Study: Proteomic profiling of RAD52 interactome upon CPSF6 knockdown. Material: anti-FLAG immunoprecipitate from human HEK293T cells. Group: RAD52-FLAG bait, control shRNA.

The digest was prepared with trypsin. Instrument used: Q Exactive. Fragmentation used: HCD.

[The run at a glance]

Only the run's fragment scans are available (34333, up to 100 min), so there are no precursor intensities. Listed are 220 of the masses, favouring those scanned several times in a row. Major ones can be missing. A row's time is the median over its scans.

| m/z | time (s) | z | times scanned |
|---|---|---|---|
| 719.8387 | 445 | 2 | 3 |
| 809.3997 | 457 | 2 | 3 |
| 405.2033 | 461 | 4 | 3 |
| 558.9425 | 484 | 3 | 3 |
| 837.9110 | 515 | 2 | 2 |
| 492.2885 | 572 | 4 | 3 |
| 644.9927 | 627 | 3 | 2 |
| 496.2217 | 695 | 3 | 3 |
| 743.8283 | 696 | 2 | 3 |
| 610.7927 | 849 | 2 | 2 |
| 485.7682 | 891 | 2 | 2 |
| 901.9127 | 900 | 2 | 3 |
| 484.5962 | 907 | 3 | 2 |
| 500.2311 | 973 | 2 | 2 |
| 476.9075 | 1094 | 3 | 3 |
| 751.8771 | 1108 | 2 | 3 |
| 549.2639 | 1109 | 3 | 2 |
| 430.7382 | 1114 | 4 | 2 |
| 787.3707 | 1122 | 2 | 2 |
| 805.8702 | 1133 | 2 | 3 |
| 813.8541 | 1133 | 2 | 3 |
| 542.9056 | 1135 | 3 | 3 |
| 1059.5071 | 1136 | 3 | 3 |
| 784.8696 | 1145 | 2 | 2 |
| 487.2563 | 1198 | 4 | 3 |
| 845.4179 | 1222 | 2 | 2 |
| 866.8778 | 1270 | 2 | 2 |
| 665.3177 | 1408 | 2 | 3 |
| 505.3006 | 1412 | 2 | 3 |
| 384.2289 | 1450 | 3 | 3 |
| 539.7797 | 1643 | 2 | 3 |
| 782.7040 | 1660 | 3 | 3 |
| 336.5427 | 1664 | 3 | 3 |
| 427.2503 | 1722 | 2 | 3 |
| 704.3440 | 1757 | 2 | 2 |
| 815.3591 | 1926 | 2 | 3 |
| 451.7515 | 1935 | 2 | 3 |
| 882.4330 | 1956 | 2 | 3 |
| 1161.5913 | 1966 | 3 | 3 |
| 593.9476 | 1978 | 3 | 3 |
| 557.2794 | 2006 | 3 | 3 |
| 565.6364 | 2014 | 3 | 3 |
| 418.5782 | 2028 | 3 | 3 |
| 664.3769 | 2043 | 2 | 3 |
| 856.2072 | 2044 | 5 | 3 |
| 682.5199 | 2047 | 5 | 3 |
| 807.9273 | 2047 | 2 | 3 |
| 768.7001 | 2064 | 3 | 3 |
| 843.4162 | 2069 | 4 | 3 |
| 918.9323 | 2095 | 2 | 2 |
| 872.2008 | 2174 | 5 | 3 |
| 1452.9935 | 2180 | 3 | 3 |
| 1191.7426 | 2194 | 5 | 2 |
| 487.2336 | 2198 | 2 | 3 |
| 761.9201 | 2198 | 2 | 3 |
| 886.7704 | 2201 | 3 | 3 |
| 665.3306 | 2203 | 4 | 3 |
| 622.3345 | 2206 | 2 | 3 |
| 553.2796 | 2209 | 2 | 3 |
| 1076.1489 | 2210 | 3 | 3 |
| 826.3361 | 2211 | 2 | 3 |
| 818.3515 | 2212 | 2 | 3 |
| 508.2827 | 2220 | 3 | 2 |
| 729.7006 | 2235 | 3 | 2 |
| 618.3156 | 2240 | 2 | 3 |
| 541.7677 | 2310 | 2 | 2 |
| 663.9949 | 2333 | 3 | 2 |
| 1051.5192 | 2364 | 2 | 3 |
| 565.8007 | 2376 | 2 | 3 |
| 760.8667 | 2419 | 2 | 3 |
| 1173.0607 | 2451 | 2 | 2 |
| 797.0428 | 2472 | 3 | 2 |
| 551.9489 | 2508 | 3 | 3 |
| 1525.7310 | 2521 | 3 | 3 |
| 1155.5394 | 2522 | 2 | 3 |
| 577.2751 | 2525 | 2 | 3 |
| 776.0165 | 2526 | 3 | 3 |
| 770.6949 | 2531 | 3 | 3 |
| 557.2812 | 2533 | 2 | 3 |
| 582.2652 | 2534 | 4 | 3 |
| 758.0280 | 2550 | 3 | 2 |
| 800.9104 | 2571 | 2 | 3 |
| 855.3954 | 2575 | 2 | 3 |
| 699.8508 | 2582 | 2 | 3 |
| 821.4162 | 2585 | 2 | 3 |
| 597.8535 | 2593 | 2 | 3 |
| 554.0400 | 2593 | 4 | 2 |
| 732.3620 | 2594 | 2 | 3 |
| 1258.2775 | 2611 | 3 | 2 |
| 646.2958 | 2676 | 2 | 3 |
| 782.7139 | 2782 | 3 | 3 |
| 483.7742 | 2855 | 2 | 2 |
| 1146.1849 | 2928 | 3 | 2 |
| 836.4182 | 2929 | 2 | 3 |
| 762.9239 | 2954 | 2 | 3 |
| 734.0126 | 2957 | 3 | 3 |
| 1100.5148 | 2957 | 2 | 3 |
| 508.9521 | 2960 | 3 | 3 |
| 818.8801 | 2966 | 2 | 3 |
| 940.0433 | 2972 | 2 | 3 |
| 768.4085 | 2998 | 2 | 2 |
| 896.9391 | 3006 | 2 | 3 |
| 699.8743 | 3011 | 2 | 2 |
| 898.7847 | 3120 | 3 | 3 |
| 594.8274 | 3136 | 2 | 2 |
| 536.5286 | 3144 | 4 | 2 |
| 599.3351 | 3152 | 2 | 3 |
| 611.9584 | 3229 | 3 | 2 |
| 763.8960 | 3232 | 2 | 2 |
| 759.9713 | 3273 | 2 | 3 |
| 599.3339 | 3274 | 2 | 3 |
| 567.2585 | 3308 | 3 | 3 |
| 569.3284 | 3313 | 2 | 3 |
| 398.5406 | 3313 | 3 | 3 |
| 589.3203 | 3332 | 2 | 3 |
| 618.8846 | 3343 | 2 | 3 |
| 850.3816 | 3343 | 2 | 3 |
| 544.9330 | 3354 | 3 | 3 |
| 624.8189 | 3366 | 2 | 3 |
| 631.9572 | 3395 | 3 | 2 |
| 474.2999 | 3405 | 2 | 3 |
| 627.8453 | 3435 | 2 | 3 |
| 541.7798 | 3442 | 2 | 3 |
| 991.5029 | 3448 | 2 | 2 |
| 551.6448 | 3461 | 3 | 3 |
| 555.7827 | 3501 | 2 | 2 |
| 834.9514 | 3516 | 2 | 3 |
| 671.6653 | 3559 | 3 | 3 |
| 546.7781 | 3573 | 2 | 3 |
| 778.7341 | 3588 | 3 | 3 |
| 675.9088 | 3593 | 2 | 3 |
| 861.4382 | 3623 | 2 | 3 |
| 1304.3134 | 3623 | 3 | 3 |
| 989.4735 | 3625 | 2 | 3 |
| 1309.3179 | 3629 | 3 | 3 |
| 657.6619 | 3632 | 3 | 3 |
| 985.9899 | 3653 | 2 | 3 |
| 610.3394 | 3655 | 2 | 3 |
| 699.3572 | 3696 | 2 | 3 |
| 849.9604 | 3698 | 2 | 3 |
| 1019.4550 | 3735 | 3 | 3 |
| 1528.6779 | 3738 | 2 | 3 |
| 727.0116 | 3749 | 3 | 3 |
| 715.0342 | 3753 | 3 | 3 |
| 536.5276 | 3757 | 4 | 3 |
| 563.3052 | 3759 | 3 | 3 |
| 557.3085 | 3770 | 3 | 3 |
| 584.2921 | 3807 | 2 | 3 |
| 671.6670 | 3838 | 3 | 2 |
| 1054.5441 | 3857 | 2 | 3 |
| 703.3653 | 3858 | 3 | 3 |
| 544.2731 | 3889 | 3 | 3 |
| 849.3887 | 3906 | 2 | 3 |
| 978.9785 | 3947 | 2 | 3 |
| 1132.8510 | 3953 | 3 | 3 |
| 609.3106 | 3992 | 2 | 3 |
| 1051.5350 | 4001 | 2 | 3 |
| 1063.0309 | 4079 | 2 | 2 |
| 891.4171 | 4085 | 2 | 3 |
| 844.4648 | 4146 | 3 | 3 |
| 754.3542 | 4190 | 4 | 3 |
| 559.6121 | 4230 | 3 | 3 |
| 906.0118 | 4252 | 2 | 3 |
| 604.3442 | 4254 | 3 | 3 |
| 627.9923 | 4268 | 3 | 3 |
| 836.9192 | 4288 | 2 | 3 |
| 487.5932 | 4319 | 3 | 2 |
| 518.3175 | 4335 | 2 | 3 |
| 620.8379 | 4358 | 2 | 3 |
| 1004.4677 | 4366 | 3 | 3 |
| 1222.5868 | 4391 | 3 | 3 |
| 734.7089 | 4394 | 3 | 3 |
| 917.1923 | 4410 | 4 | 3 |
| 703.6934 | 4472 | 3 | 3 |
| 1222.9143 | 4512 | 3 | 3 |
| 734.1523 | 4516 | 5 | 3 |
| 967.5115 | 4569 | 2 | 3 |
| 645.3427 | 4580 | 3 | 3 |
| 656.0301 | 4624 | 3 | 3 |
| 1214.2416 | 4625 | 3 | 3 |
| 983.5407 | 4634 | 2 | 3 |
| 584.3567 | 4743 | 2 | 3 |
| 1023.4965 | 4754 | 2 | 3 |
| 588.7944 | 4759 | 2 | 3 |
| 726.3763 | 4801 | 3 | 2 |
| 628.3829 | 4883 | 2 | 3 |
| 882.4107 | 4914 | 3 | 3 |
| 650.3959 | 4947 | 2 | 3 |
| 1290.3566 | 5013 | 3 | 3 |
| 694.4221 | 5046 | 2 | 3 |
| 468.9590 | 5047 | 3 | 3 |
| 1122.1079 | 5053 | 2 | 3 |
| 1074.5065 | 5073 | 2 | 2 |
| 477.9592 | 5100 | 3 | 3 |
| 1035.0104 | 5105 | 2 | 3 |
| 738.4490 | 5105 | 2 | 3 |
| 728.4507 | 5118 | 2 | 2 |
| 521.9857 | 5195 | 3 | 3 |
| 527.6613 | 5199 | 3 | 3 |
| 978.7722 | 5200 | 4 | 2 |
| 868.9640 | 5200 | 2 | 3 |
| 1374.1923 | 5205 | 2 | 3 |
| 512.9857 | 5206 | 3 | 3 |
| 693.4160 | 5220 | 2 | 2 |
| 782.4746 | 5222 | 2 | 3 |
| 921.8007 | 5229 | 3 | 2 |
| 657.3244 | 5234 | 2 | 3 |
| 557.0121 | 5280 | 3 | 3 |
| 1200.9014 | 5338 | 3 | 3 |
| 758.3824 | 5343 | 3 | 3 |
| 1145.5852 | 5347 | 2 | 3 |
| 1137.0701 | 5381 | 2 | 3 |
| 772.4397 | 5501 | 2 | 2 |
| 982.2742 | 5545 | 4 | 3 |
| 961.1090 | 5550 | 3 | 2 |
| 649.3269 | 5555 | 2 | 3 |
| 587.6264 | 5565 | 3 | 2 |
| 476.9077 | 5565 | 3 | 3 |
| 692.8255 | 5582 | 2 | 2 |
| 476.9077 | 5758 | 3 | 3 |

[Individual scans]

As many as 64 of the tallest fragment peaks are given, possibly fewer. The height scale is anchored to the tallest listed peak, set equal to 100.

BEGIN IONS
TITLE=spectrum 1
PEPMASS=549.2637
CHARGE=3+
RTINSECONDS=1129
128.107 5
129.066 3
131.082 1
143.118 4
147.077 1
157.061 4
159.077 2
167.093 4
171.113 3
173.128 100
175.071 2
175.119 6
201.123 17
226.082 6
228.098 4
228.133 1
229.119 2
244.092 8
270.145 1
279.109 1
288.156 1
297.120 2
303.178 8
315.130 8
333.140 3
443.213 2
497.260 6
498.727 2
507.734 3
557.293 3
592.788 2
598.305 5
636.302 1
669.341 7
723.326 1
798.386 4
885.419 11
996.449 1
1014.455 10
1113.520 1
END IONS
Peptide call: SLSSSAVESEATH(cam)QR
Certainty: highly likely, 90%
Alternatives: none close
What each peak is: 131.082: internal SA-CO; 143.118: internal AV-CO; 147.077: internal SS-CO; 157.061: internal SS-H2O; 159.077: internal SA; 171.113: internal AV; 173.128: a2+; 175.071: internal SS; 175.119: y1+; 201.123: b2+; 229.119: internal VE; 270.145: b3-H2O+; 288.156: b3+; 303.178: y2+; 333.140: internal SSSA; 443.213: y7++; 497.260: y3+; 498.727: y8-H2O++; 507.734: y8++; 592.788: y10++; 598.305: y4+; 636.302: y11++; 669.341: y5+; 798.386: y6+; 885.419: y7+; 996.449: y8-H2O+; 1014.455: y8+; 1113.520: y9+

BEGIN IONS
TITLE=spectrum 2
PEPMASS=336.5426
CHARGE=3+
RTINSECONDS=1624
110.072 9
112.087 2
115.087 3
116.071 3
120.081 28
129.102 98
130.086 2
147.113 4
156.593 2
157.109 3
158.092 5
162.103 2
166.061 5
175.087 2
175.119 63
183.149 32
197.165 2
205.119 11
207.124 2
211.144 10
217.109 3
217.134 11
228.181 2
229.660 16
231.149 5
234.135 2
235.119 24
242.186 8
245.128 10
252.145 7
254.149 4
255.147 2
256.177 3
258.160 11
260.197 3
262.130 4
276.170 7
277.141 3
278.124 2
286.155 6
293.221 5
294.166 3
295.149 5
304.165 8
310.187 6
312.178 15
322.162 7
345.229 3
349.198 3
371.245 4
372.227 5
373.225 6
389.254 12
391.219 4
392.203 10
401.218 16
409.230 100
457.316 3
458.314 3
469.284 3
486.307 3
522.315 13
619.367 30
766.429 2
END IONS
Peptide call: IKFPLPHR
Certainty: highly likely, 95%
Alternatives: none close
What each peak is: 110.072: immonium H; 112.087: immonium R-NH3; 120.081: immonium F; 156.593: y2++; 157.109: y1-H2O+; 158.092: y1-NH3+; 175.119: y1+; 183.149: internal PL-CO; 205.119: y3++; 207.124: internal PH-CO; 211.144: internal PL; 217.134: internal FP-CO; 235.119: internal PH; 242.186: b2+; 245.128: internal FP; 276.170: internal KF; 294.166: y2-H2O+; 295.149: y2-NH3+; 310.187: y5++; 312.178: y2+; 371.245: b3-H2O+; 372.227: b3-NH3+; 373.225: internal KFP; 389.254: b3+; 391.219: y3-H2O+; 392.203: y3-NH3+; 409.230: y3+; 458.314: a4+; 469.284: b4-NH3+; 486.307: b4+; 522.315: y4+; 619.367: y5+; 766.429: y6+

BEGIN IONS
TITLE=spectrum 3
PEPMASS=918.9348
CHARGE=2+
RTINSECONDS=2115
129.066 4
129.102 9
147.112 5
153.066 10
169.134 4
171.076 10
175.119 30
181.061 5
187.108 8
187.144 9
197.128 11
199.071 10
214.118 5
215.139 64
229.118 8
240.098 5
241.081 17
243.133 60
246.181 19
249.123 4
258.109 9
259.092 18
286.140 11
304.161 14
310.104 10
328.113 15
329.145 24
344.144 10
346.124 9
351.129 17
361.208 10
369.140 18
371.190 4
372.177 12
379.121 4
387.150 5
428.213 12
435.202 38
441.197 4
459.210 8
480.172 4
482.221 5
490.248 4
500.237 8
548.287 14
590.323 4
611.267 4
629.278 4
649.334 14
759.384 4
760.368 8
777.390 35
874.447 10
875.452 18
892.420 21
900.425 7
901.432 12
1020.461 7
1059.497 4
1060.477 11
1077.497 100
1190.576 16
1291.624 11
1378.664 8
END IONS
Peptide call: LEESSTIGQDQTLMER
Certainty: almost certain, 99%
Alternatives: none close
What each peak is: 175.119: y1+; 215.139: a2+; 241.081: internal EE-H2O; 243.133: b2+; 259.092: internal EE; 304.161: y2+; 328.113: internal EES-H2O; 346.124: internal EES; 372.177: b3+; 435.202: y3+; 441.197: b4-H2O+; 459.210: b4+; 548.287: y4+; 629.278: b6-H2O+; 649.334: y5+; 759.384: y6-H2O+; 760.368: b7+; 777.390: y6+; 892.420: y7+; 1059.497: y9-H2O+; 1060.477: b10+; 1077.497: y9+; 1190.576: y10+; 1291.624: y11+; 1378.664: y12+

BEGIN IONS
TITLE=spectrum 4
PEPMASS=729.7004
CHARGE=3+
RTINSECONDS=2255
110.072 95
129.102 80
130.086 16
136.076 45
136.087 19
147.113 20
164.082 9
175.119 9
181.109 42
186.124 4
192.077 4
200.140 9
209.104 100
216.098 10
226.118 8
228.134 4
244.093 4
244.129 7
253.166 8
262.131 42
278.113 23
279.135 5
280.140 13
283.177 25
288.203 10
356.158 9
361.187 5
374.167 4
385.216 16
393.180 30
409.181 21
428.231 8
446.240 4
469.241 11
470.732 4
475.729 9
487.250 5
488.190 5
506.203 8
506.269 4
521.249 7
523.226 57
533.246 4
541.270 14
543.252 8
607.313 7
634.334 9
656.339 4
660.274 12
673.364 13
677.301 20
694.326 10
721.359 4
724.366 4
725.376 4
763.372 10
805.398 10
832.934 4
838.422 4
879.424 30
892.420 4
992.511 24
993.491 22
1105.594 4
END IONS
Peptide call: HAAENPGKYNILGTNTIMDK
Certainty: almost certain, 99%
Alternatives: none close
What each peak is: 110.072: immonium H; 129.102: y1-H2O+; 130.086: y1-NH3+; 136.076: immonium Y; 147.113: y1+; 181.109: a2+; 186.124: internal GK; 200.140: internal NI-CO; 209.104: b2+; 216.098: internal TN; 228.134: internal NI; 244.093: internal EN; 244.129: y2-H2O+; 262.131: b3-H2O+; 278.113: internal YN; 280.140: b3+; 283.177: internal PGK; 361.187: y6++; 374.167: internal GTNT; 393.180: y3+; 409.181: b4+; 446.240: internal PGKY; 475.729: b9-H2O++; 506.203: b5-NH3+; 506.269: y4+; 523.226: b5+; 533.246: b10-NH3++; 607.313: y5+; 660.274: b7-NH3+; 673.364: internal PGKYNI; 677.301: b7+; 721.359: y6+; 805.398: b8+; 832.934: y15++; 879.424: y8+; 992.511: y9+; 1105.594: y10+

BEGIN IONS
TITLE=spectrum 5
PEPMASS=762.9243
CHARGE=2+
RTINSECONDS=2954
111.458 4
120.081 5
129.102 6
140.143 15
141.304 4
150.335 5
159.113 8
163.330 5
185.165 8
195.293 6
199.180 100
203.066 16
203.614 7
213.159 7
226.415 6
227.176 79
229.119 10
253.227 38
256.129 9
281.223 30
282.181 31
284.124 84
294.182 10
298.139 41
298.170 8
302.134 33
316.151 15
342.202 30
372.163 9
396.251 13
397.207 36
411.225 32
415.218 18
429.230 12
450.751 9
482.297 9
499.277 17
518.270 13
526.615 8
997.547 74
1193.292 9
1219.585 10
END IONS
Peptide call: LLDSVPPTAISHFK
Certainty: almost certain, 99%
Alternatives: none close
What each peak is: 120.081: immonium F; 129.102: y1-H2O+; 199.180: a2+; 203.066: internal DS; 227.176: b2+; 229.119: internal LD; 284.124: internal DSV-H2O; 294.182: y2+; 298.139: internal LDS-H2O; 302.134: internal DSV; 316.151: internal LDS; 342.202: b3+; 411.225: b4-H2O+; 415.218: internal LDSV; 429.230: b4+; 450.751: y8++; 499.277: y9++; 518.270: y4+; 997.547: y9+

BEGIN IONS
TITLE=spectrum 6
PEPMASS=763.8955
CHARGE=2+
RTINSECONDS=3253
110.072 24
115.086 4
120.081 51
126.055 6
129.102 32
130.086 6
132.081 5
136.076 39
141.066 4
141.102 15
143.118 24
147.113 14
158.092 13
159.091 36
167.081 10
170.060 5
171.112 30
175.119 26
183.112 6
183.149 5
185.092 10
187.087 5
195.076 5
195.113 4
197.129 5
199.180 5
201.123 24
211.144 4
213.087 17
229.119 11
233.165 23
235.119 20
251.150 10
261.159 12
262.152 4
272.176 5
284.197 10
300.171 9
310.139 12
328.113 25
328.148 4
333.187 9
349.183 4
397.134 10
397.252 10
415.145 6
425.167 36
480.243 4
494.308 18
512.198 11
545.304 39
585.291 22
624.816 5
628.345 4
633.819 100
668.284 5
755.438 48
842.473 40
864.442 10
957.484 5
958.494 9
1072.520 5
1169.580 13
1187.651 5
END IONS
Peptide call: LFPPDDSPLPVSSR
Certainty: almost certain, 99%
Alternatives: none close
What each peak is: 120.081: immonium F; 158.092: y1-NH3+; 167.081: internal SP-H2O; 175.119: y1+; 183.149: internal PL-CO; 185.092: internal SP; 195.113: internal PP; 197.129: internal PV; 211.144: internal PL; 213.087: internal PD; 233.165: a2+; 261.159: b2+; 262.152: y2+; 310.139: internal PPD; 328.113: internal PDD; 349.183: y3+; 415.145: internal PDDS; 425.167: internal PPDD; 512.198: internal PPDDS; 545.304: y5+; 585.291: y11++; 624.816: y12-H2O++; 633.819: y12++; 755.438: y7+; 842.473: y8+; 1072.520: y10+; 1169.580: y11+

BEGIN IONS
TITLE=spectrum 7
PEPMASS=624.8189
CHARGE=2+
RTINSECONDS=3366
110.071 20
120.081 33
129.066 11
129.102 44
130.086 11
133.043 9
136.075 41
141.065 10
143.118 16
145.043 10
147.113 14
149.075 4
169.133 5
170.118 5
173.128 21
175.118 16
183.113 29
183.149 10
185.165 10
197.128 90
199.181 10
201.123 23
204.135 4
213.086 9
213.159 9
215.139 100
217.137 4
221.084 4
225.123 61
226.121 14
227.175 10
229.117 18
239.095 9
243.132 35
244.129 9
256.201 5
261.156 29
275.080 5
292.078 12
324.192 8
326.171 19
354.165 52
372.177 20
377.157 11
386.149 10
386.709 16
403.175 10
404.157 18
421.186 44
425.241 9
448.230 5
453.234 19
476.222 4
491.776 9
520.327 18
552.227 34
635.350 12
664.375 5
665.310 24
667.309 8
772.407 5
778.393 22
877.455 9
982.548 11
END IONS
Peptide call: ELEVLLMC(cam)NK
Certainty: almost certain, 99%
Alternatives: none close
What each peak is: 129.102: y1-H2O+; 130.086: y1-NH3+; 133.043: immonium C(cam); 147.113: y1+; 185.165: internal VL-CO; 199.181: internal LL-CO; 201.123: internal EV-CO; 213.159: internal VL; 215.139: a2+; 225.123: b2-H2O+; 227.175: internal LL; 229.117: internal EV; 243.132: b2+; 244.129: y2-NH3+; 261.156: y2+; 275.080: internal C(cam)N; 292.078: internal MC(cam); 354.165: b3-H2O+; 372.177: b3+; 403.175: y3-H2O+; 404.157: y3-NH3+; 421.186: y3+; 453.234: b4-H2O+; 552.227: y4+; 665.310: y5+; 778.393: y6+; 877.455: y7+

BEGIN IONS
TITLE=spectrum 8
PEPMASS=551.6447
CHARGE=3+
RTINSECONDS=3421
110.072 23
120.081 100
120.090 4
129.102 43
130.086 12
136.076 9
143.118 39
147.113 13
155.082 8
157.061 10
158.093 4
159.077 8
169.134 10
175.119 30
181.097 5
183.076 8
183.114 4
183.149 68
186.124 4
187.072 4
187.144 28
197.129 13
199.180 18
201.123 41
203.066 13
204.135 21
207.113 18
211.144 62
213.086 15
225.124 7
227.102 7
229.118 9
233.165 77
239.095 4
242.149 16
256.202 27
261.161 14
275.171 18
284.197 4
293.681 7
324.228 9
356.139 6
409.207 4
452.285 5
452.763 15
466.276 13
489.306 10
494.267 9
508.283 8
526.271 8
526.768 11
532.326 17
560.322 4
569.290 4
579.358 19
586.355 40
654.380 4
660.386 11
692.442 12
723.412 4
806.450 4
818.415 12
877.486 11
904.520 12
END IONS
Peptide call: LFPLIQAM(ox)HPTLAGK
Certainty: almost certain, 99%
Alternatives: none close
What each peak is: 110.072: immonium H; 120.081: immonium F; 129.102: y1-H2O+; 130.086: y1-NH3+; 147.113: y1+; 186.124: y2-H2O+; 204.135: y2+; 233.165: a2+; 242.149: internal LAG; 261.161: b2+; 275.171: y3+; 293.681: y6++; 324.228: internal PLI; 356.139: internal AM(ox)H; 452.285: internal PLIQ; 489.306: y5+; 526.271: y10-H2O++; 526.768: y10-NH3++; 586.355: y6+; 723.412: y7+; 806.450: y8-CH4SO+; 877.486: y9-CH4SO+

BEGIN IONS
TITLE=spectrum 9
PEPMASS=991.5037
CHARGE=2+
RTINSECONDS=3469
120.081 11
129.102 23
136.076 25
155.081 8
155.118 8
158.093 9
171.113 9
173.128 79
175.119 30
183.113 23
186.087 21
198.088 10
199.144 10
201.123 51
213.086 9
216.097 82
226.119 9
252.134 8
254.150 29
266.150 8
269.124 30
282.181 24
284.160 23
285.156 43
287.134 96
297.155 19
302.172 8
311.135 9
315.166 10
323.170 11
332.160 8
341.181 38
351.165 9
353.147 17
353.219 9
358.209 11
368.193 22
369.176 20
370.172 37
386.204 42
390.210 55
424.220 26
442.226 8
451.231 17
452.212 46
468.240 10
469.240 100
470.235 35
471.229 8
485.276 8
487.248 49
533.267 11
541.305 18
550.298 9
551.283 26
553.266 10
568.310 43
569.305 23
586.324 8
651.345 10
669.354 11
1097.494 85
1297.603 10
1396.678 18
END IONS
Peptide call: TVTNAVVTVPAYFNDSQR
Certainty: highly likely, 90%
Alternatives: none close
What each peak is: 120.081: immonium F; 136.076: immonium Y; 158.093: y1-NH3+; 173.128: a2+; 175.119: y1+; 183.113: b2-H2O+; 201.123: b2+; 269.124: internal TNA-H2O; 284.160: b3-H2O+; 285.156: internal NAV; 287.134: internal TNA; 297.155: internal VTN-H2O; 302.172: b3+; 315.166: internal VTN; 332.160: internal PAY; 386.204: internal VTNA; 390.210: y3+; 469.240: b5-H2O+; 487.248: b5+; 568.310: b6-H2O+; 586.324: b6+; 1097.494: y9+; 1297.603: y11+; 1396.678: y12+

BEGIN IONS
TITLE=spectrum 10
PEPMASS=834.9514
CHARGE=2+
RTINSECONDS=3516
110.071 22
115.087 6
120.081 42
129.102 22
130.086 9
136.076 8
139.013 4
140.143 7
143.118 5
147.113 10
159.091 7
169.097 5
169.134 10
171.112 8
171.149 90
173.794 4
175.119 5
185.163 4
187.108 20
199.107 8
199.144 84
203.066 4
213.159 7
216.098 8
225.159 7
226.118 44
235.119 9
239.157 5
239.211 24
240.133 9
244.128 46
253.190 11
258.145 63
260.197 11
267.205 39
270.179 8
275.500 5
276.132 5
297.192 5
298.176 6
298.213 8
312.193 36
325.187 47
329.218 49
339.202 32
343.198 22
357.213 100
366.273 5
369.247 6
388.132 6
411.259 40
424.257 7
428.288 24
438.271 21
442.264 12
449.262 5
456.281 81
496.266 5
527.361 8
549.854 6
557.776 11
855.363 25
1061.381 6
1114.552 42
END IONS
Peptide call: VVVSGLPPSGSWQDLK
Certainty: highly likely, 90%
Alternatives: none close
What each peak is: 129.102: y1-H2O+; 130.086: y1-NH3+; 147.113: y1+; 159.091: immonium W; 171.149: a2+; 199.144: b2+; 226.118: internal VSG-H2O; 240.133: internal SGL-H2O; 244.128: internal VSG; 258.145: internal SGL; 260.197: y2+; 298.213: b3+; 343.198: internal VVSG; 357.213: y3-H2O+; 424.257: b5-H2O+; 442.264: b5+; 557.776: y10++; 1114.552: y10+

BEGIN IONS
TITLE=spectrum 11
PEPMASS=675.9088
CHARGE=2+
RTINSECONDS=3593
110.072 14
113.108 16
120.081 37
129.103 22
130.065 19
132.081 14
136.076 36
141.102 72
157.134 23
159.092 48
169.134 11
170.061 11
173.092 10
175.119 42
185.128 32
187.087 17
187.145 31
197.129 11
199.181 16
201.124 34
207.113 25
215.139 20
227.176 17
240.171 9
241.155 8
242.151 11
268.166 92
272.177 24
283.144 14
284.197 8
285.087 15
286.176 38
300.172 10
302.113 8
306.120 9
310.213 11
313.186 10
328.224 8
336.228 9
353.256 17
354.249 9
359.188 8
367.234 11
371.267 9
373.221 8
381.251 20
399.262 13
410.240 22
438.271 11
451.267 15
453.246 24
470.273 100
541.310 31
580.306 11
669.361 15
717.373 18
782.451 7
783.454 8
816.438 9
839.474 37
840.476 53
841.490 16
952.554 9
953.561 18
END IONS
Peptide call: LATLLGLQAPPTR
Certainty: almost certain, 99%
Alternatives: none close
What each peak is: 157.134: a2+; 175.119: y1+; 185.128: b2+; 268.166: b3-H2O+; 284.197: internal LLG; 286.176: b3+; 310.213: internal TLL-H2O; 313.186: internal LQA; 328.224: internal TLL; 371.267: a4+; 373.221: y3+; 381.251: b4-H2O+; 399.262: b4+; 410.240: internal LQAP; 453.246: y4-NH3+; 470.273: y4+; 541.310: y5+; 669.361: y6+; 782.451: y7+; 839.474: y8+; 952.554: y9+

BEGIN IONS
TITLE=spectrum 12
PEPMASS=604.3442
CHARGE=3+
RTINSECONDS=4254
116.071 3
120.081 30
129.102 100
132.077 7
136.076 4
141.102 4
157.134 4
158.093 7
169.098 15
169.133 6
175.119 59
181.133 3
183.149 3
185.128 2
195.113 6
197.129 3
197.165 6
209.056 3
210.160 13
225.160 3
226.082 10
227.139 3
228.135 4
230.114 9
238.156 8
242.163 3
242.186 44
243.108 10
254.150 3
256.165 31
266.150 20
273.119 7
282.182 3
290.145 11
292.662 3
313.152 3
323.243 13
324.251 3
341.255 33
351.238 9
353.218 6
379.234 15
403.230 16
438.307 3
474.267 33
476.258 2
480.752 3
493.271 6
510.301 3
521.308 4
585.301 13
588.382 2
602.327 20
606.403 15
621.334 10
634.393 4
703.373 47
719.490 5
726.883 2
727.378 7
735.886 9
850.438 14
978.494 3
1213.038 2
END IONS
Peptide call: LKVPPAINQFTQALDR
Certainty: almost certain, 99%
Alternatives: none close
What each peak is: 120.081: immonium F; 141.102: internal PA-CO; 157.134: internal AI-CO; 158.093: y1-NH3+; 169.098: internal PA; 169.133: internal VP-CO; 175.119: y1+; 185.128: internal AI; 195.113: internal PP; 197.129: internal VP; 225.160: b2-NH3+; 228.135: internal IN; 230.114: internal TQ; 242.186: b2+; 243.108: internal NQ; 266.150: internal PPA; 273.119: y2-NH3+; 282.182: internal PAI; 290.145: y2+; 292.662: y5-H2O++; 323.243: b3-H2O+; 341.255: b3+; 351.238: b7-H2O++; 379.234: internal PPAI; 403.230: y3+; 438.307: b4+; 474.267: y4+; 480.752: y8-H2O++; 585.301: y5-NH3+; 588.382: b6-H2O+; 602.327: y5+; 606.403: b6+; 621.334: internal PPAINQ; 703.373: y6+; 726.883: y13-H2O++; 727.378: y13-NH3++; 735.886: y13++; 850.438: y7+; 978.494: y8+

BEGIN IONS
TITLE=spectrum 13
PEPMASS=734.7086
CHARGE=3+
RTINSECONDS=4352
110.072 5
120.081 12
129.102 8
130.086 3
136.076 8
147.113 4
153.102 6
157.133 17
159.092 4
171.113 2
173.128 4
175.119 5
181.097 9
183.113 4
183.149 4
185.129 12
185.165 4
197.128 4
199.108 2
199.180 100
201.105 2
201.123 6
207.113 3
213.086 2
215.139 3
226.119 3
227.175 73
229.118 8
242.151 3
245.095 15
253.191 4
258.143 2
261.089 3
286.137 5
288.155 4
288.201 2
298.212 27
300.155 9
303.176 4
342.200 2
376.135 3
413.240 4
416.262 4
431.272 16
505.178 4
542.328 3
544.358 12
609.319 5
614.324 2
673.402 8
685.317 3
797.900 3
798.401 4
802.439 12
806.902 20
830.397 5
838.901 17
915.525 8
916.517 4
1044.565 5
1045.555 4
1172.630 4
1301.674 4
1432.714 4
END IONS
Peptide call: LLALDPM(ox)MEQEIEEIRQK
Certainty: highly likely, 85%
Alternatives: LLALDPMM(ox)EQEIEEIRQK (less likely, 10%)
What each peak is (first sequence): 129.102: y1-H2O+; 130.086: y1-NH3+; 147.113: y1+; 157.133: internal LA-CO; 185.129: internal LA; 199.180: a2+; 201.123: internal LD-CO; 213.086: internal DP; 227.175: b2+; 229.118: internal LD; 245.095: internal PM(ox); 258.143: y2-NH3+; 261.089: internal ME; 298.212: b3+; 300.155: internal ALD; 376.135: internal PM(ox)M; 413.240: internal LALD; 431.272: y3+; 505.178: internal PM(ox)ME; 544.358: y4+; 673.402: y5+; 802.439: y6+; 806.902: y13-CH4SO++; 830.397: y13-NH3++; 838.901: y13++; 915.525: y7+; 1044.565: y8+; 1172.630: y9+; 1301.674: y10+; 1432.714: y11+

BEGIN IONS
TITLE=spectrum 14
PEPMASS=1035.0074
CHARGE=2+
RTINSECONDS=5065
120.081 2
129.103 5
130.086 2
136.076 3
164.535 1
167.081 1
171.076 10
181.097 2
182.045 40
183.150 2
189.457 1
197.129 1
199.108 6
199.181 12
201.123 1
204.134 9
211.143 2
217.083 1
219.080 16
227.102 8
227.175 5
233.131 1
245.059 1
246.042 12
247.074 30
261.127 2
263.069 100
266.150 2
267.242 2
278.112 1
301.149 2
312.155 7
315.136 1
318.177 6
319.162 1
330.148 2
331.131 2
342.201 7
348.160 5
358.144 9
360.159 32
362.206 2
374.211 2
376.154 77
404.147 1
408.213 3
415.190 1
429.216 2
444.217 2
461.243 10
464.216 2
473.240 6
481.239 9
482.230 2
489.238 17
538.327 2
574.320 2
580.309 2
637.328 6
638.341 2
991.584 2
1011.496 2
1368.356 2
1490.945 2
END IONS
Peptide call: DM(ox)IILPEMVGSMVGVYNGK
Certainty: almost certain, 99%
Alternatives: none close
What each peak is: 129.103: y1-H2O+; 130.086: y1-NH3+; 136.076: immonium Y; 183.150: internal LP-CO; 199.108: internal PE-CO; 199.181: internal II-CO; 204.134: y2+; 211.143: internal LP; 219.080: internal SM; 227.102: internal PE; 227.175: internal II; 233.131: internal M(ox)I-CO; 245.059: b2-H2O+; 261.127: internal M(ox)I; 263.069: b2+; 278.112: internal YN; 301.149: y3-NH3+; 312.155: b3-CH4SO+; 318.177: y3+; 348.160: a3+; 358.144: b3-H2O+; 360.159: internal EMV; 374.211: internal M(ox)II; 376.154: b3+; 461.243: a4+; 464.216: y4-NH3+; 481.239: y4+; 489.238: b4+; 538.327: b5-CH4SO+; 580.309: y5+; 637.328: y6+; 1011.496: y10+

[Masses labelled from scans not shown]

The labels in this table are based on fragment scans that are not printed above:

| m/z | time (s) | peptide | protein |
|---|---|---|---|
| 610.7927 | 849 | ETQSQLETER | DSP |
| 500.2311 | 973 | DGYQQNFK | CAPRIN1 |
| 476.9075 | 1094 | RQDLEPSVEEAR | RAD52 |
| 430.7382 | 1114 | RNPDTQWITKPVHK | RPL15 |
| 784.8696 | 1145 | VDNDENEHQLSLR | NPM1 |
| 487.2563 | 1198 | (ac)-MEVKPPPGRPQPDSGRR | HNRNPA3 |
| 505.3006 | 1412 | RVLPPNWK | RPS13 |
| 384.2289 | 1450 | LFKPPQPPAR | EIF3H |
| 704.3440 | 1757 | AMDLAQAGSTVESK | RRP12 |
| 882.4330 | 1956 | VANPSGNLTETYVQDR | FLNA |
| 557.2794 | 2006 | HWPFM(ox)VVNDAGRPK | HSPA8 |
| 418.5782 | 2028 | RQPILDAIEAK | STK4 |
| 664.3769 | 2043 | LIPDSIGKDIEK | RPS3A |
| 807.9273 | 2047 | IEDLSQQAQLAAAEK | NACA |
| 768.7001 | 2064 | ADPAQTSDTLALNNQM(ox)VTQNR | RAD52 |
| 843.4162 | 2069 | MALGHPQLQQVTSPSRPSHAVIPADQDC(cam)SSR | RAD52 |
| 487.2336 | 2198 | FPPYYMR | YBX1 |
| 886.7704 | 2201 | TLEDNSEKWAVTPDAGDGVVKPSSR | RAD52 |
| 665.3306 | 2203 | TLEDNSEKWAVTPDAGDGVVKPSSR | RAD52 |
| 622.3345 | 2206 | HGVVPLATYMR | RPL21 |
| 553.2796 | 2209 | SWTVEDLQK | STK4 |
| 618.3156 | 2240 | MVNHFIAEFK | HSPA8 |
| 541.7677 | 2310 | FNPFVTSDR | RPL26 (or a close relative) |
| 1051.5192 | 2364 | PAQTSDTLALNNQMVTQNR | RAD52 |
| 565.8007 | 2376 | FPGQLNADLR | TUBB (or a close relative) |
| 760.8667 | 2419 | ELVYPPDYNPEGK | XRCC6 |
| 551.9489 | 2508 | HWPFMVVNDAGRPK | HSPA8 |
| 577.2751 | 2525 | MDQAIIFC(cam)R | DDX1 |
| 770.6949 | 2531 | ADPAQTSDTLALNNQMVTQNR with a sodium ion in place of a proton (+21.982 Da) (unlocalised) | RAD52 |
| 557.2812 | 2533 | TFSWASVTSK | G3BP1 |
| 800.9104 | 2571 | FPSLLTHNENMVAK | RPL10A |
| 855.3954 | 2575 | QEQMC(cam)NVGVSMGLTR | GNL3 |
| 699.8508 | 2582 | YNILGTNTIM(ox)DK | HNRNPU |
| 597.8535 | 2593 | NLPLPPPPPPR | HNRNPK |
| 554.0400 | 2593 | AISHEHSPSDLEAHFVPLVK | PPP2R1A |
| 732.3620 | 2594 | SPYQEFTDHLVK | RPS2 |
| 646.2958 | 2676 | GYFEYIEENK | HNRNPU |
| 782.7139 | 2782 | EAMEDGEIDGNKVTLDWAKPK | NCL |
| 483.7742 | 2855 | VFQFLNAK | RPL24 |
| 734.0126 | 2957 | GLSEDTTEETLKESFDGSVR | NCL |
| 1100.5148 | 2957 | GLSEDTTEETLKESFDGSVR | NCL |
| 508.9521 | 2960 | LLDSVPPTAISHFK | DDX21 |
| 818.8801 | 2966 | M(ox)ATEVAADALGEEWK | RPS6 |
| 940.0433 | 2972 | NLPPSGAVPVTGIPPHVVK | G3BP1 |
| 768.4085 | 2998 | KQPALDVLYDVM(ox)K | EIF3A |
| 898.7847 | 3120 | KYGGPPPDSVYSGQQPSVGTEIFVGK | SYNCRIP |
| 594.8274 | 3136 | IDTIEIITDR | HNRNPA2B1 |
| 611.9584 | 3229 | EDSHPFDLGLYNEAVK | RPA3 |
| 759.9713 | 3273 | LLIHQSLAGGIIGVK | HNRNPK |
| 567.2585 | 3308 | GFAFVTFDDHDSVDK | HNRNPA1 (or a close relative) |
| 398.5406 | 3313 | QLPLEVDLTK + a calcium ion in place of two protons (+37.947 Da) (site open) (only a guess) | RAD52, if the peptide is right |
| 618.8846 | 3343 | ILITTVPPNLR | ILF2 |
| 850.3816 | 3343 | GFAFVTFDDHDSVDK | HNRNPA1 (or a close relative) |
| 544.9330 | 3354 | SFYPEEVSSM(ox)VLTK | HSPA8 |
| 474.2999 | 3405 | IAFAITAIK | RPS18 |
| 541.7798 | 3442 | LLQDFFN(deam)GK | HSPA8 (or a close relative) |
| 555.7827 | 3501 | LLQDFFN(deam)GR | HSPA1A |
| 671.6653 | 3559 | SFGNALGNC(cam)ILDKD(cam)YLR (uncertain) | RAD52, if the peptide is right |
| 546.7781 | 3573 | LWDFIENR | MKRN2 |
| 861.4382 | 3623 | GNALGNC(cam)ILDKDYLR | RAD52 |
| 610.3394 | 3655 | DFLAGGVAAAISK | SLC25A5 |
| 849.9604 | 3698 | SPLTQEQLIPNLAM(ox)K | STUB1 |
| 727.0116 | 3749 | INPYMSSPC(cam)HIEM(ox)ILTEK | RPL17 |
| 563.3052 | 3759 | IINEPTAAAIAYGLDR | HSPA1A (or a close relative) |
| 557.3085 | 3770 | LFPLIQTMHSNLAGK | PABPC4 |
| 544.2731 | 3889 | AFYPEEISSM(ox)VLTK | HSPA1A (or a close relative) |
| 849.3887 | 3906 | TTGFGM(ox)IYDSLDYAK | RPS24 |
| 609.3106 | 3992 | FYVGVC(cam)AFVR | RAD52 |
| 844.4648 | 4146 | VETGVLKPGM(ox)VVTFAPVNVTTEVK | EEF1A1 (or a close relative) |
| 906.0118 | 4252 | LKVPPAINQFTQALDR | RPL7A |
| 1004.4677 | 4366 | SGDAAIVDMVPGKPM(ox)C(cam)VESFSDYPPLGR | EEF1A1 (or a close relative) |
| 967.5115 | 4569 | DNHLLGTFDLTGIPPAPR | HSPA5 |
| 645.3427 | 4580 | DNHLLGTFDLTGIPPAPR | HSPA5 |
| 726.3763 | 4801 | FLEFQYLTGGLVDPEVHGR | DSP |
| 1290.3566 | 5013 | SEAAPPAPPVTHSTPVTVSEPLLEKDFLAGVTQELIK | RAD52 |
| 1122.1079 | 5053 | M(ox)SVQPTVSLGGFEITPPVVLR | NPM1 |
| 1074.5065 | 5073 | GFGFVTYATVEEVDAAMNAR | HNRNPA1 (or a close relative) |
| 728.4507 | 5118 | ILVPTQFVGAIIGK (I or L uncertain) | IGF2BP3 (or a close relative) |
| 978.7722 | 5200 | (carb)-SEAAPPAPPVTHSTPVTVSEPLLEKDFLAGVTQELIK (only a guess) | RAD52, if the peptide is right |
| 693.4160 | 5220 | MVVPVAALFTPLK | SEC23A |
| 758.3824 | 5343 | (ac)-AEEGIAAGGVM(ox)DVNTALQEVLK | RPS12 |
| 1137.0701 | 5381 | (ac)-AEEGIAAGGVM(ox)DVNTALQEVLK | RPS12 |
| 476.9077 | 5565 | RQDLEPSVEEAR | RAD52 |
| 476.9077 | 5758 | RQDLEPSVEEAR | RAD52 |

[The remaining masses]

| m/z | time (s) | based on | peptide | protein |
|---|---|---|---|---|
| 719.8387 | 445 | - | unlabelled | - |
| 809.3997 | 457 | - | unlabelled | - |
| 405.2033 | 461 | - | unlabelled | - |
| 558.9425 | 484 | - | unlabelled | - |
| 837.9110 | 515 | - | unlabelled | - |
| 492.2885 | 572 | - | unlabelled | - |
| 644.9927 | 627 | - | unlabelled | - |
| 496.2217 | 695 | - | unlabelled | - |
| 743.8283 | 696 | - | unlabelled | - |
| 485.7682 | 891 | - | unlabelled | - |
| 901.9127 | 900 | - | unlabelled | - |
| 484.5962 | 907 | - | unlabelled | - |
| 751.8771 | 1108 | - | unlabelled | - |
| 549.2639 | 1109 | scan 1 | SLSSSAVESEATH(cam)QR | RAD52 |
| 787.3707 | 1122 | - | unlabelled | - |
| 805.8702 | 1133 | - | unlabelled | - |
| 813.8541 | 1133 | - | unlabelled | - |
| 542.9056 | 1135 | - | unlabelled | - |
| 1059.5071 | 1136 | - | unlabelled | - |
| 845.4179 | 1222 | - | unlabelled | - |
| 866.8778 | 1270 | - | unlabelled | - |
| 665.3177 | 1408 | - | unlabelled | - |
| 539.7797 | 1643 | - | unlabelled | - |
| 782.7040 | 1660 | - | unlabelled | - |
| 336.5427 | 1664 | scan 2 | IKFPLPHR | RPL18A |
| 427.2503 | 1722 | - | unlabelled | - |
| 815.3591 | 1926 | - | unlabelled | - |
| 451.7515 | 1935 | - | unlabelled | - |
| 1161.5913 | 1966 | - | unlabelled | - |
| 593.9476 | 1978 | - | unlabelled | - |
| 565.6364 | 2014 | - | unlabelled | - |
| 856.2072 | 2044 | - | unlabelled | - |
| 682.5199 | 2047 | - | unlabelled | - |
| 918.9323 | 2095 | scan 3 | LEESSTIGQDQTLMER | SRPK1 |
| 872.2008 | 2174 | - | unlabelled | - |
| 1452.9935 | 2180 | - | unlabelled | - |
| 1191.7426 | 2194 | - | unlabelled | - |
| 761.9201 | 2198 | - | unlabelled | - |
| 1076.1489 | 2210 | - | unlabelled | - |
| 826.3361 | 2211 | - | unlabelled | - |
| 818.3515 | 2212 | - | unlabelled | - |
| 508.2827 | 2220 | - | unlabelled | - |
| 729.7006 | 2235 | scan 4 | HAAENPGKYNILGTNTIMDK | HNRNPU |
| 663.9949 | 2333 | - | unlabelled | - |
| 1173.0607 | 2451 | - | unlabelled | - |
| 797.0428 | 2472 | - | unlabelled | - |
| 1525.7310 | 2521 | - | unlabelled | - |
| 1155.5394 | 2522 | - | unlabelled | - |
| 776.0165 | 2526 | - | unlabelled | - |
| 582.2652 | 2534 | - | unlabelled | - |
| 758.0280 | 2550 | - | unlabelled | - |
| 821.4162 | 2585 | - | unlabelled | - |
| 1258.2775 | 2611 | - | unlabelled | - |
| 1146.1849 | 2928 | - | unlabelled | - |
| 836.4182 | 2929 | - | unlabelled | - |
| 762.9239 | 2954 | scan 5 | LLDSVPPTAISHFK | DDX21 |
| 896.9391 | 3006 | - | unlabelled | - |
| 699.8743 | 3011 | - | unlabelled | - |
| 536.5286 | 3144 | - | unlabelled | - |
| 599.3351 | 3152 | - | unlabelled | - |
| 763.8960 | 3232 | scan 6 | LFPPDDSPLPVSSR | SRSF11 |
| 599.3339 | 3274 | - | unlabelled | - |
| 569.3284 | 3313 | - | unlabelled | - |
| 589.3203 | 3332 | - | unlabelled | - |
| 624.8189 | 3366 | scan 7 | ELEVLLMC(cam)NK | RPL32 |
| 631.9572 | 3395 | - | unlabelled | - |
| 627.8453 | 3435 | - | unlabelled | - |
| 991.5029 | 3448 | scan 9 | TVTNAVVTVPAYFNDSQR | HSPA8 |
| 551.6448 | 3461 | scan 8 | LFPLIQAM(ox)HPTLAGK | PABPC1 (or a close relative) |
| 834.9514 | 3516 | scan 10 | VVVSGLPPSGSWQDLK | SRSF1 |
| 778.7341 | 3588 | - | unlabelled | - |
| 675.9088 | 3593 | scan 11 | LATLLGLQAPPTR | EIF3A |
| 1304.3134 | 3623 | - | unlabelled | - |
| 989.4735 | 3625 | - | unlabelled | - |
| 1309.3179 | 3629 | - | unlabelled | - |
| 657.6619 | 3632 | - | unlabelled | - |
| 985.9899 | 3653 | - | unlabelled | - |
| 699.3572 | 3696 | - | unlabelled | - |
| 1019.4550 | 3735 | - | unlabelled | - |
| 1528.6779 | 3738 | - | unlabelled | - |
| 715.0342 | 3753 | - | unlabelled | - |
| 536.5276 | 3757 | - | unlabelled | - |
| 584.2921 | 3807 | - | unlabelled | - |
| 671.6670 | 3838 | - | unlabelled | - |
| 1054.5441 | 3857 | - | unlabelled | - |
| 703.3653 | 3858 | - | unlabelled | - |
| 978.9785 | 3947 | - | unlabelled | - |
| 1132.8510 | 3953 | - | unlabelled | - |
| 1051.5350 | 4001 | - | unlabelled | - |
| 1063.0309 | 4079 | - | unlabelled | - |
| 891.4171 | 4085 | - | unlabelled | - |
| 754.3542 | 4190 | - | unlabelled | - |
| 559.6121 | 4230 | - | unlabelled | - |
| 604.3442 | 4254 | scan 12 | LKVPPAINQFTQALDR | RPL7A |
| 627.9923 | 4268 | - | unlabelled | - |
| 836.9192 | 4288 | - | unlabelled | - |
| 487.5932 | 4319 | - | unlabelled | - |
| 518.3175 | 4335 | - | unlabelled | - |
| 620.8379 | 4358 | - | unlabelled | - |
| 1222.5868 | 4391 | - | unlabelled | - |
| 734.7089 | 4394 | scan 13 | LLALDPM(ox)MEQEIEEIRQK (site uncertain) | STK4 |
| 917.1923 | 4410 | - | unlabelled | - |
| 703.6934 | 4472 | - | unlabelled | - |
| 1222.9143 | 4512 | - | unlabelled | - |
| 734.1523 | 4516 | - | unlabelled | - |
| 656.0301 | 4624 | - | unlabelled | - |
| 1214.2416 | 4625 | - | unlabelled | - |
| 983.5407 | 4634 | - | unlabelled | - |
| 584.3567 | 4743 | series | likely a PEG-type polymer or detergent, one of a series with steps of C2H4O | - |
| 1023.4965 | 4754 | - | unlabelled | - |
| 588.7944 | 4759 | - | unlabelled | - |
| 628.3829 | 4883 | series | likely a PEG-type polymer or detergent, one of a series with steps of C2H4O | - |
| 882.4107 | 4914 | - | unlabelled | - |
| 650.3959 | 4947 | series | likely a PEG-type polymer or detergent, one of a series with steps of C2H4O | - |
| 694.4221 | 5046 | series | likely a PEG-type polymer or detergent, one of a series with steps of C2H4O | - |
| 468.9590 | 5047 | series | likely a PEG-type polymer or detergent, one of a series with steps of C2H4O | - |
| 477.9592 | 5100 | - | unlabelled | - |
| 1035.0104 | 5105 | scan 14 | DM(ox)IILPEMVGSMVGVYNGK | RPS15 |
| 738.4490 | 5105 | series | likely a PEG-type polymer or detergent, one of a series with steps of C2H4O | - |
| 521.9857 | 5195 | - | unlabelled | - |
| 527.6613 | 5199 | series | likely a PEG-type polymer or detergent, one of a series with steps of C2H4O | - |
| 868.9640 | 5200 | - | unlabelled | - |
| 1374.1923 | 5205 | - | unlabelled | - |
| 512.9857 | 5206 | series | likely a PEG-type polymer or detergent, one of a series with steps of C2H4O | - |
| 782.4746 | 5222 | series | likely a PEG-type polymer or detergent, one of a series with steps of C2H4O | - |
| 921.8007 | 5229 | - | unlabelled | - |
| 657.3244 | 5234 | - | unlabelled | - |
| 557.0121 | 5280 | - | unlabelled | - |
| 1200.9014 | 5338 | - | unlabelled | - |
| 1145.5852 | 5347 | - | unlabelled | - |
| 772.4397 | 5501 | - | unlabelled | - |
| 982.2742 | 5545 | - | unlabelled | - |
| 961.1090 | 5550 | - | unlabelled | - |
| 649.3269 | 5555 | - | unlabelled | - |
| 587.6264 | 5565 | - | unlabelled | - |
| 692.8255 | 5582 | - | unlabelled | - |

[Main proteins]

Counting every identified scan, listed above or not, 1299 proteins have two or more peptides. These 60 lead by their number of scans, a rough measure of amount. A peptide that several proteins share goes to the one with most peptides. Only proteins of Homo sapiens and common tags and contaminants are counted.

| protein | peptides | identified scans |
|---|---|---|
| DNA repair protein RAD52 homolog (RAD52, P43351) | 82 | 594 |
| Heat shock cognate 71 kDa protein (HSPA8, P11142) | 45 | 158 |
| Heat shock 70 kDa protein 1A (HSPA1A, P0DMV8) | 42 | 151 |
| Heterogeneous nuclear ribonucleoprotein A1 (HNRNPA1, P09651) | 37 | 142 |
| Serine/threonine-protein kinase 4 (STK4, Q13043) | 15 | 136 |
| Eukaryotic translation initiation factor 3 subunit A (EIF3A, Q14152) | 74 | 135 |
| Heterogeneous nuclear ribonucleoprotein U (HNRNPU, Q00839) | 46 | 123 |
| Heat shock protein 105 kDa (HSPH1, Q92598) | 49 | 99 |
| X-ray repair cross-complementing protein 6 (XRCC6, P12956) | 36 | 87 |
| Heterogeneous nuclear ribonucleoprotein A3 (HNRNPA3, P51991) | 32 | 86 |
| Nucleolar RNA helicase 2 (DDX21, Q9NR30) | 41 | 83 |
| Nucleolin (NCL, P19338) | 33 | 82 |
| ATP-dependent RNA helicase A (DHX9, Q08211) | 45 | 77 |
| Polyadenylate-binding protein 4 (PABPC4, Q13310) | 33 | 75 |
| X-ray repair cross-complementing protein 5 (XRCC5, P13010) | 38 | 70 |
| ATP-dependent RNA helicase DDX3X (DDX3X, O00571) | 36 | 70 |
| La-related protein 1 (LARP1, Q6PKG0) | 45 | 68 |
| Eukaryotic translation initiation factor 4 gamma 1 (EIF4G1, Q04637) | 47 | 67 |
| Large ribosomal subunit protein uL4 (RPL4, P36578) | 33 | 67 |
| Eukaryotic translation initiation factor 3 subunit B (EIF3B, P55884) | 40 | 66 |
| Polyadenylate-binding protein 1 (PABPC1, P11940) | 24 | 66 |
| Heterogeneous nuclear ribonucleoproteins A2/B1 (HNRNPA2B1, P22626) | 24 | 64 |
| Endoplasmic reticulum chaperone BiP (HSPA5, P11021) | 32 | 62 |
| Tubulin beta chain (TUBB, P07437) | 27 | 62 |
| Peroxiredoxin-1 (PRDX1, Q06830) | 20 | 62 |
| ATP-dependent RNA helicase DHX30 (DHX30, Q7L2E3) | 47 | 61 |
| Keratin, type II cytoskeletal 1 (KRT1, P04264), a common contaminant | 33 | 57 |
| Small ribosomal subunit protein eS4, X isoform (RPS4X, P62701) | 24 | 55 |
| Probable ATP-dependent RNA helicase DDX5 (DDX5, P17844) | 33 | 54 |
| Myb-binding protein 1A (MYBBP1A, Q9BQG0) | 37 | 53 |
| Interleukin enhancer-binding factor 3 (ILF3, Q12906) | 33 | 53 |
| Stress-70 protein, mitochondrial (HSPA9, P38646) | 31 | 53 |
| Eukaryotic translation initiation factor 3 subunit C (EIF3C, Q99613) | 29 | 52 |
| Heterogeneous nuclear ribonucleoprotein K (HNRNPK, P61978) | 22 | 52 |
| Elongation factor 1-alpha 1 (EEF1A1, P68104) (or a close relative) | 21 | 51 |
| Y-box-binding protein 1 (YBX1, P67809) | 20 | 51 |
| 3'-5' RNA helicase YTHDC2 (YTHDC2, Q9H6S0) | 38 | 50 |
| Regulator of nonsense transcripts 1 (UPF1, Q92900) | 37 | 49 |
| Keratin, type I cytoskeletal 10 (KRT10, P13645), a common contaminant | 29 | 49 |
| Insulin-like growth factor 2 mRNA-binding protein 1 (IGF2BP1, Q9NZI8) | 26 | 49 |
| Small ribosomal subunit protein eS1 (RPS3A, P61247) | 22 | 48 |
| Heterogeneous nuclear ribonucleoprotein Q (SYNCRIP, O60506) | 28 | 47 |
| Small ribosomal subunit protein uS3 (RPS3, P23396) | 23 | 46 |
| Helicase MOV-10 (MOV10, Q9HCE1) | 32 | 45 |
| Succinate dehydrogenase [ubiquinone] flavoprotein subunit, mitochondrial (SDHA, P31040) | 28 | 45 |
| Lupus La protein (SSB, P05455) | 25 | 45 |
| Large ribosomal subunit protein eL8 (RPL7A, P62424) | 21 | 45 |
| Heterogeneous nuclear ribonucleoprotein H (HNRNPH1, P31943) | 15 | 45 |
| Elongation factor 2 (EEF2, P13639) | 33 | 43 |
| Fatty acid synthase (FASN, P49327) | 36 | 41 |
| Protein PRRC2C (PRRC2C, Q9Y520) | 34 | 41 |
| ATP-dependent RNA helicase DDX1 (DDX1, Q92499) | 33 | 41 |
| Guanine nucleotide-binding protein-like 3 (GNL3, Q9BVP2) | 23 | 41 |
| Eukaryotic translation initiation factor 3 subunit D (EIF3D, O15371) | 22 | 41 |
| Small ribosomal subunit protein eS7 (RPS7, P62081) | 15 | 41 |
| Eukaryotic translation initiation factor 3 subunit L (EIF3L, Q9Y262) | 25 | 40 |
| Heterogeneous nuclear ribonucleoprotein M (HNRNPM, P52272) | 28 | 39 |
| Actin, cytoplasmic 2 (ACTG1, P63261) | 20 | 39 |
| Interleukin enhancer-binding factor 2 (ILF2, Q12905) | 19 | 39 |
| Large ribosomal subunit protein uL22 (RPL17, P18621) | 11 | 39 |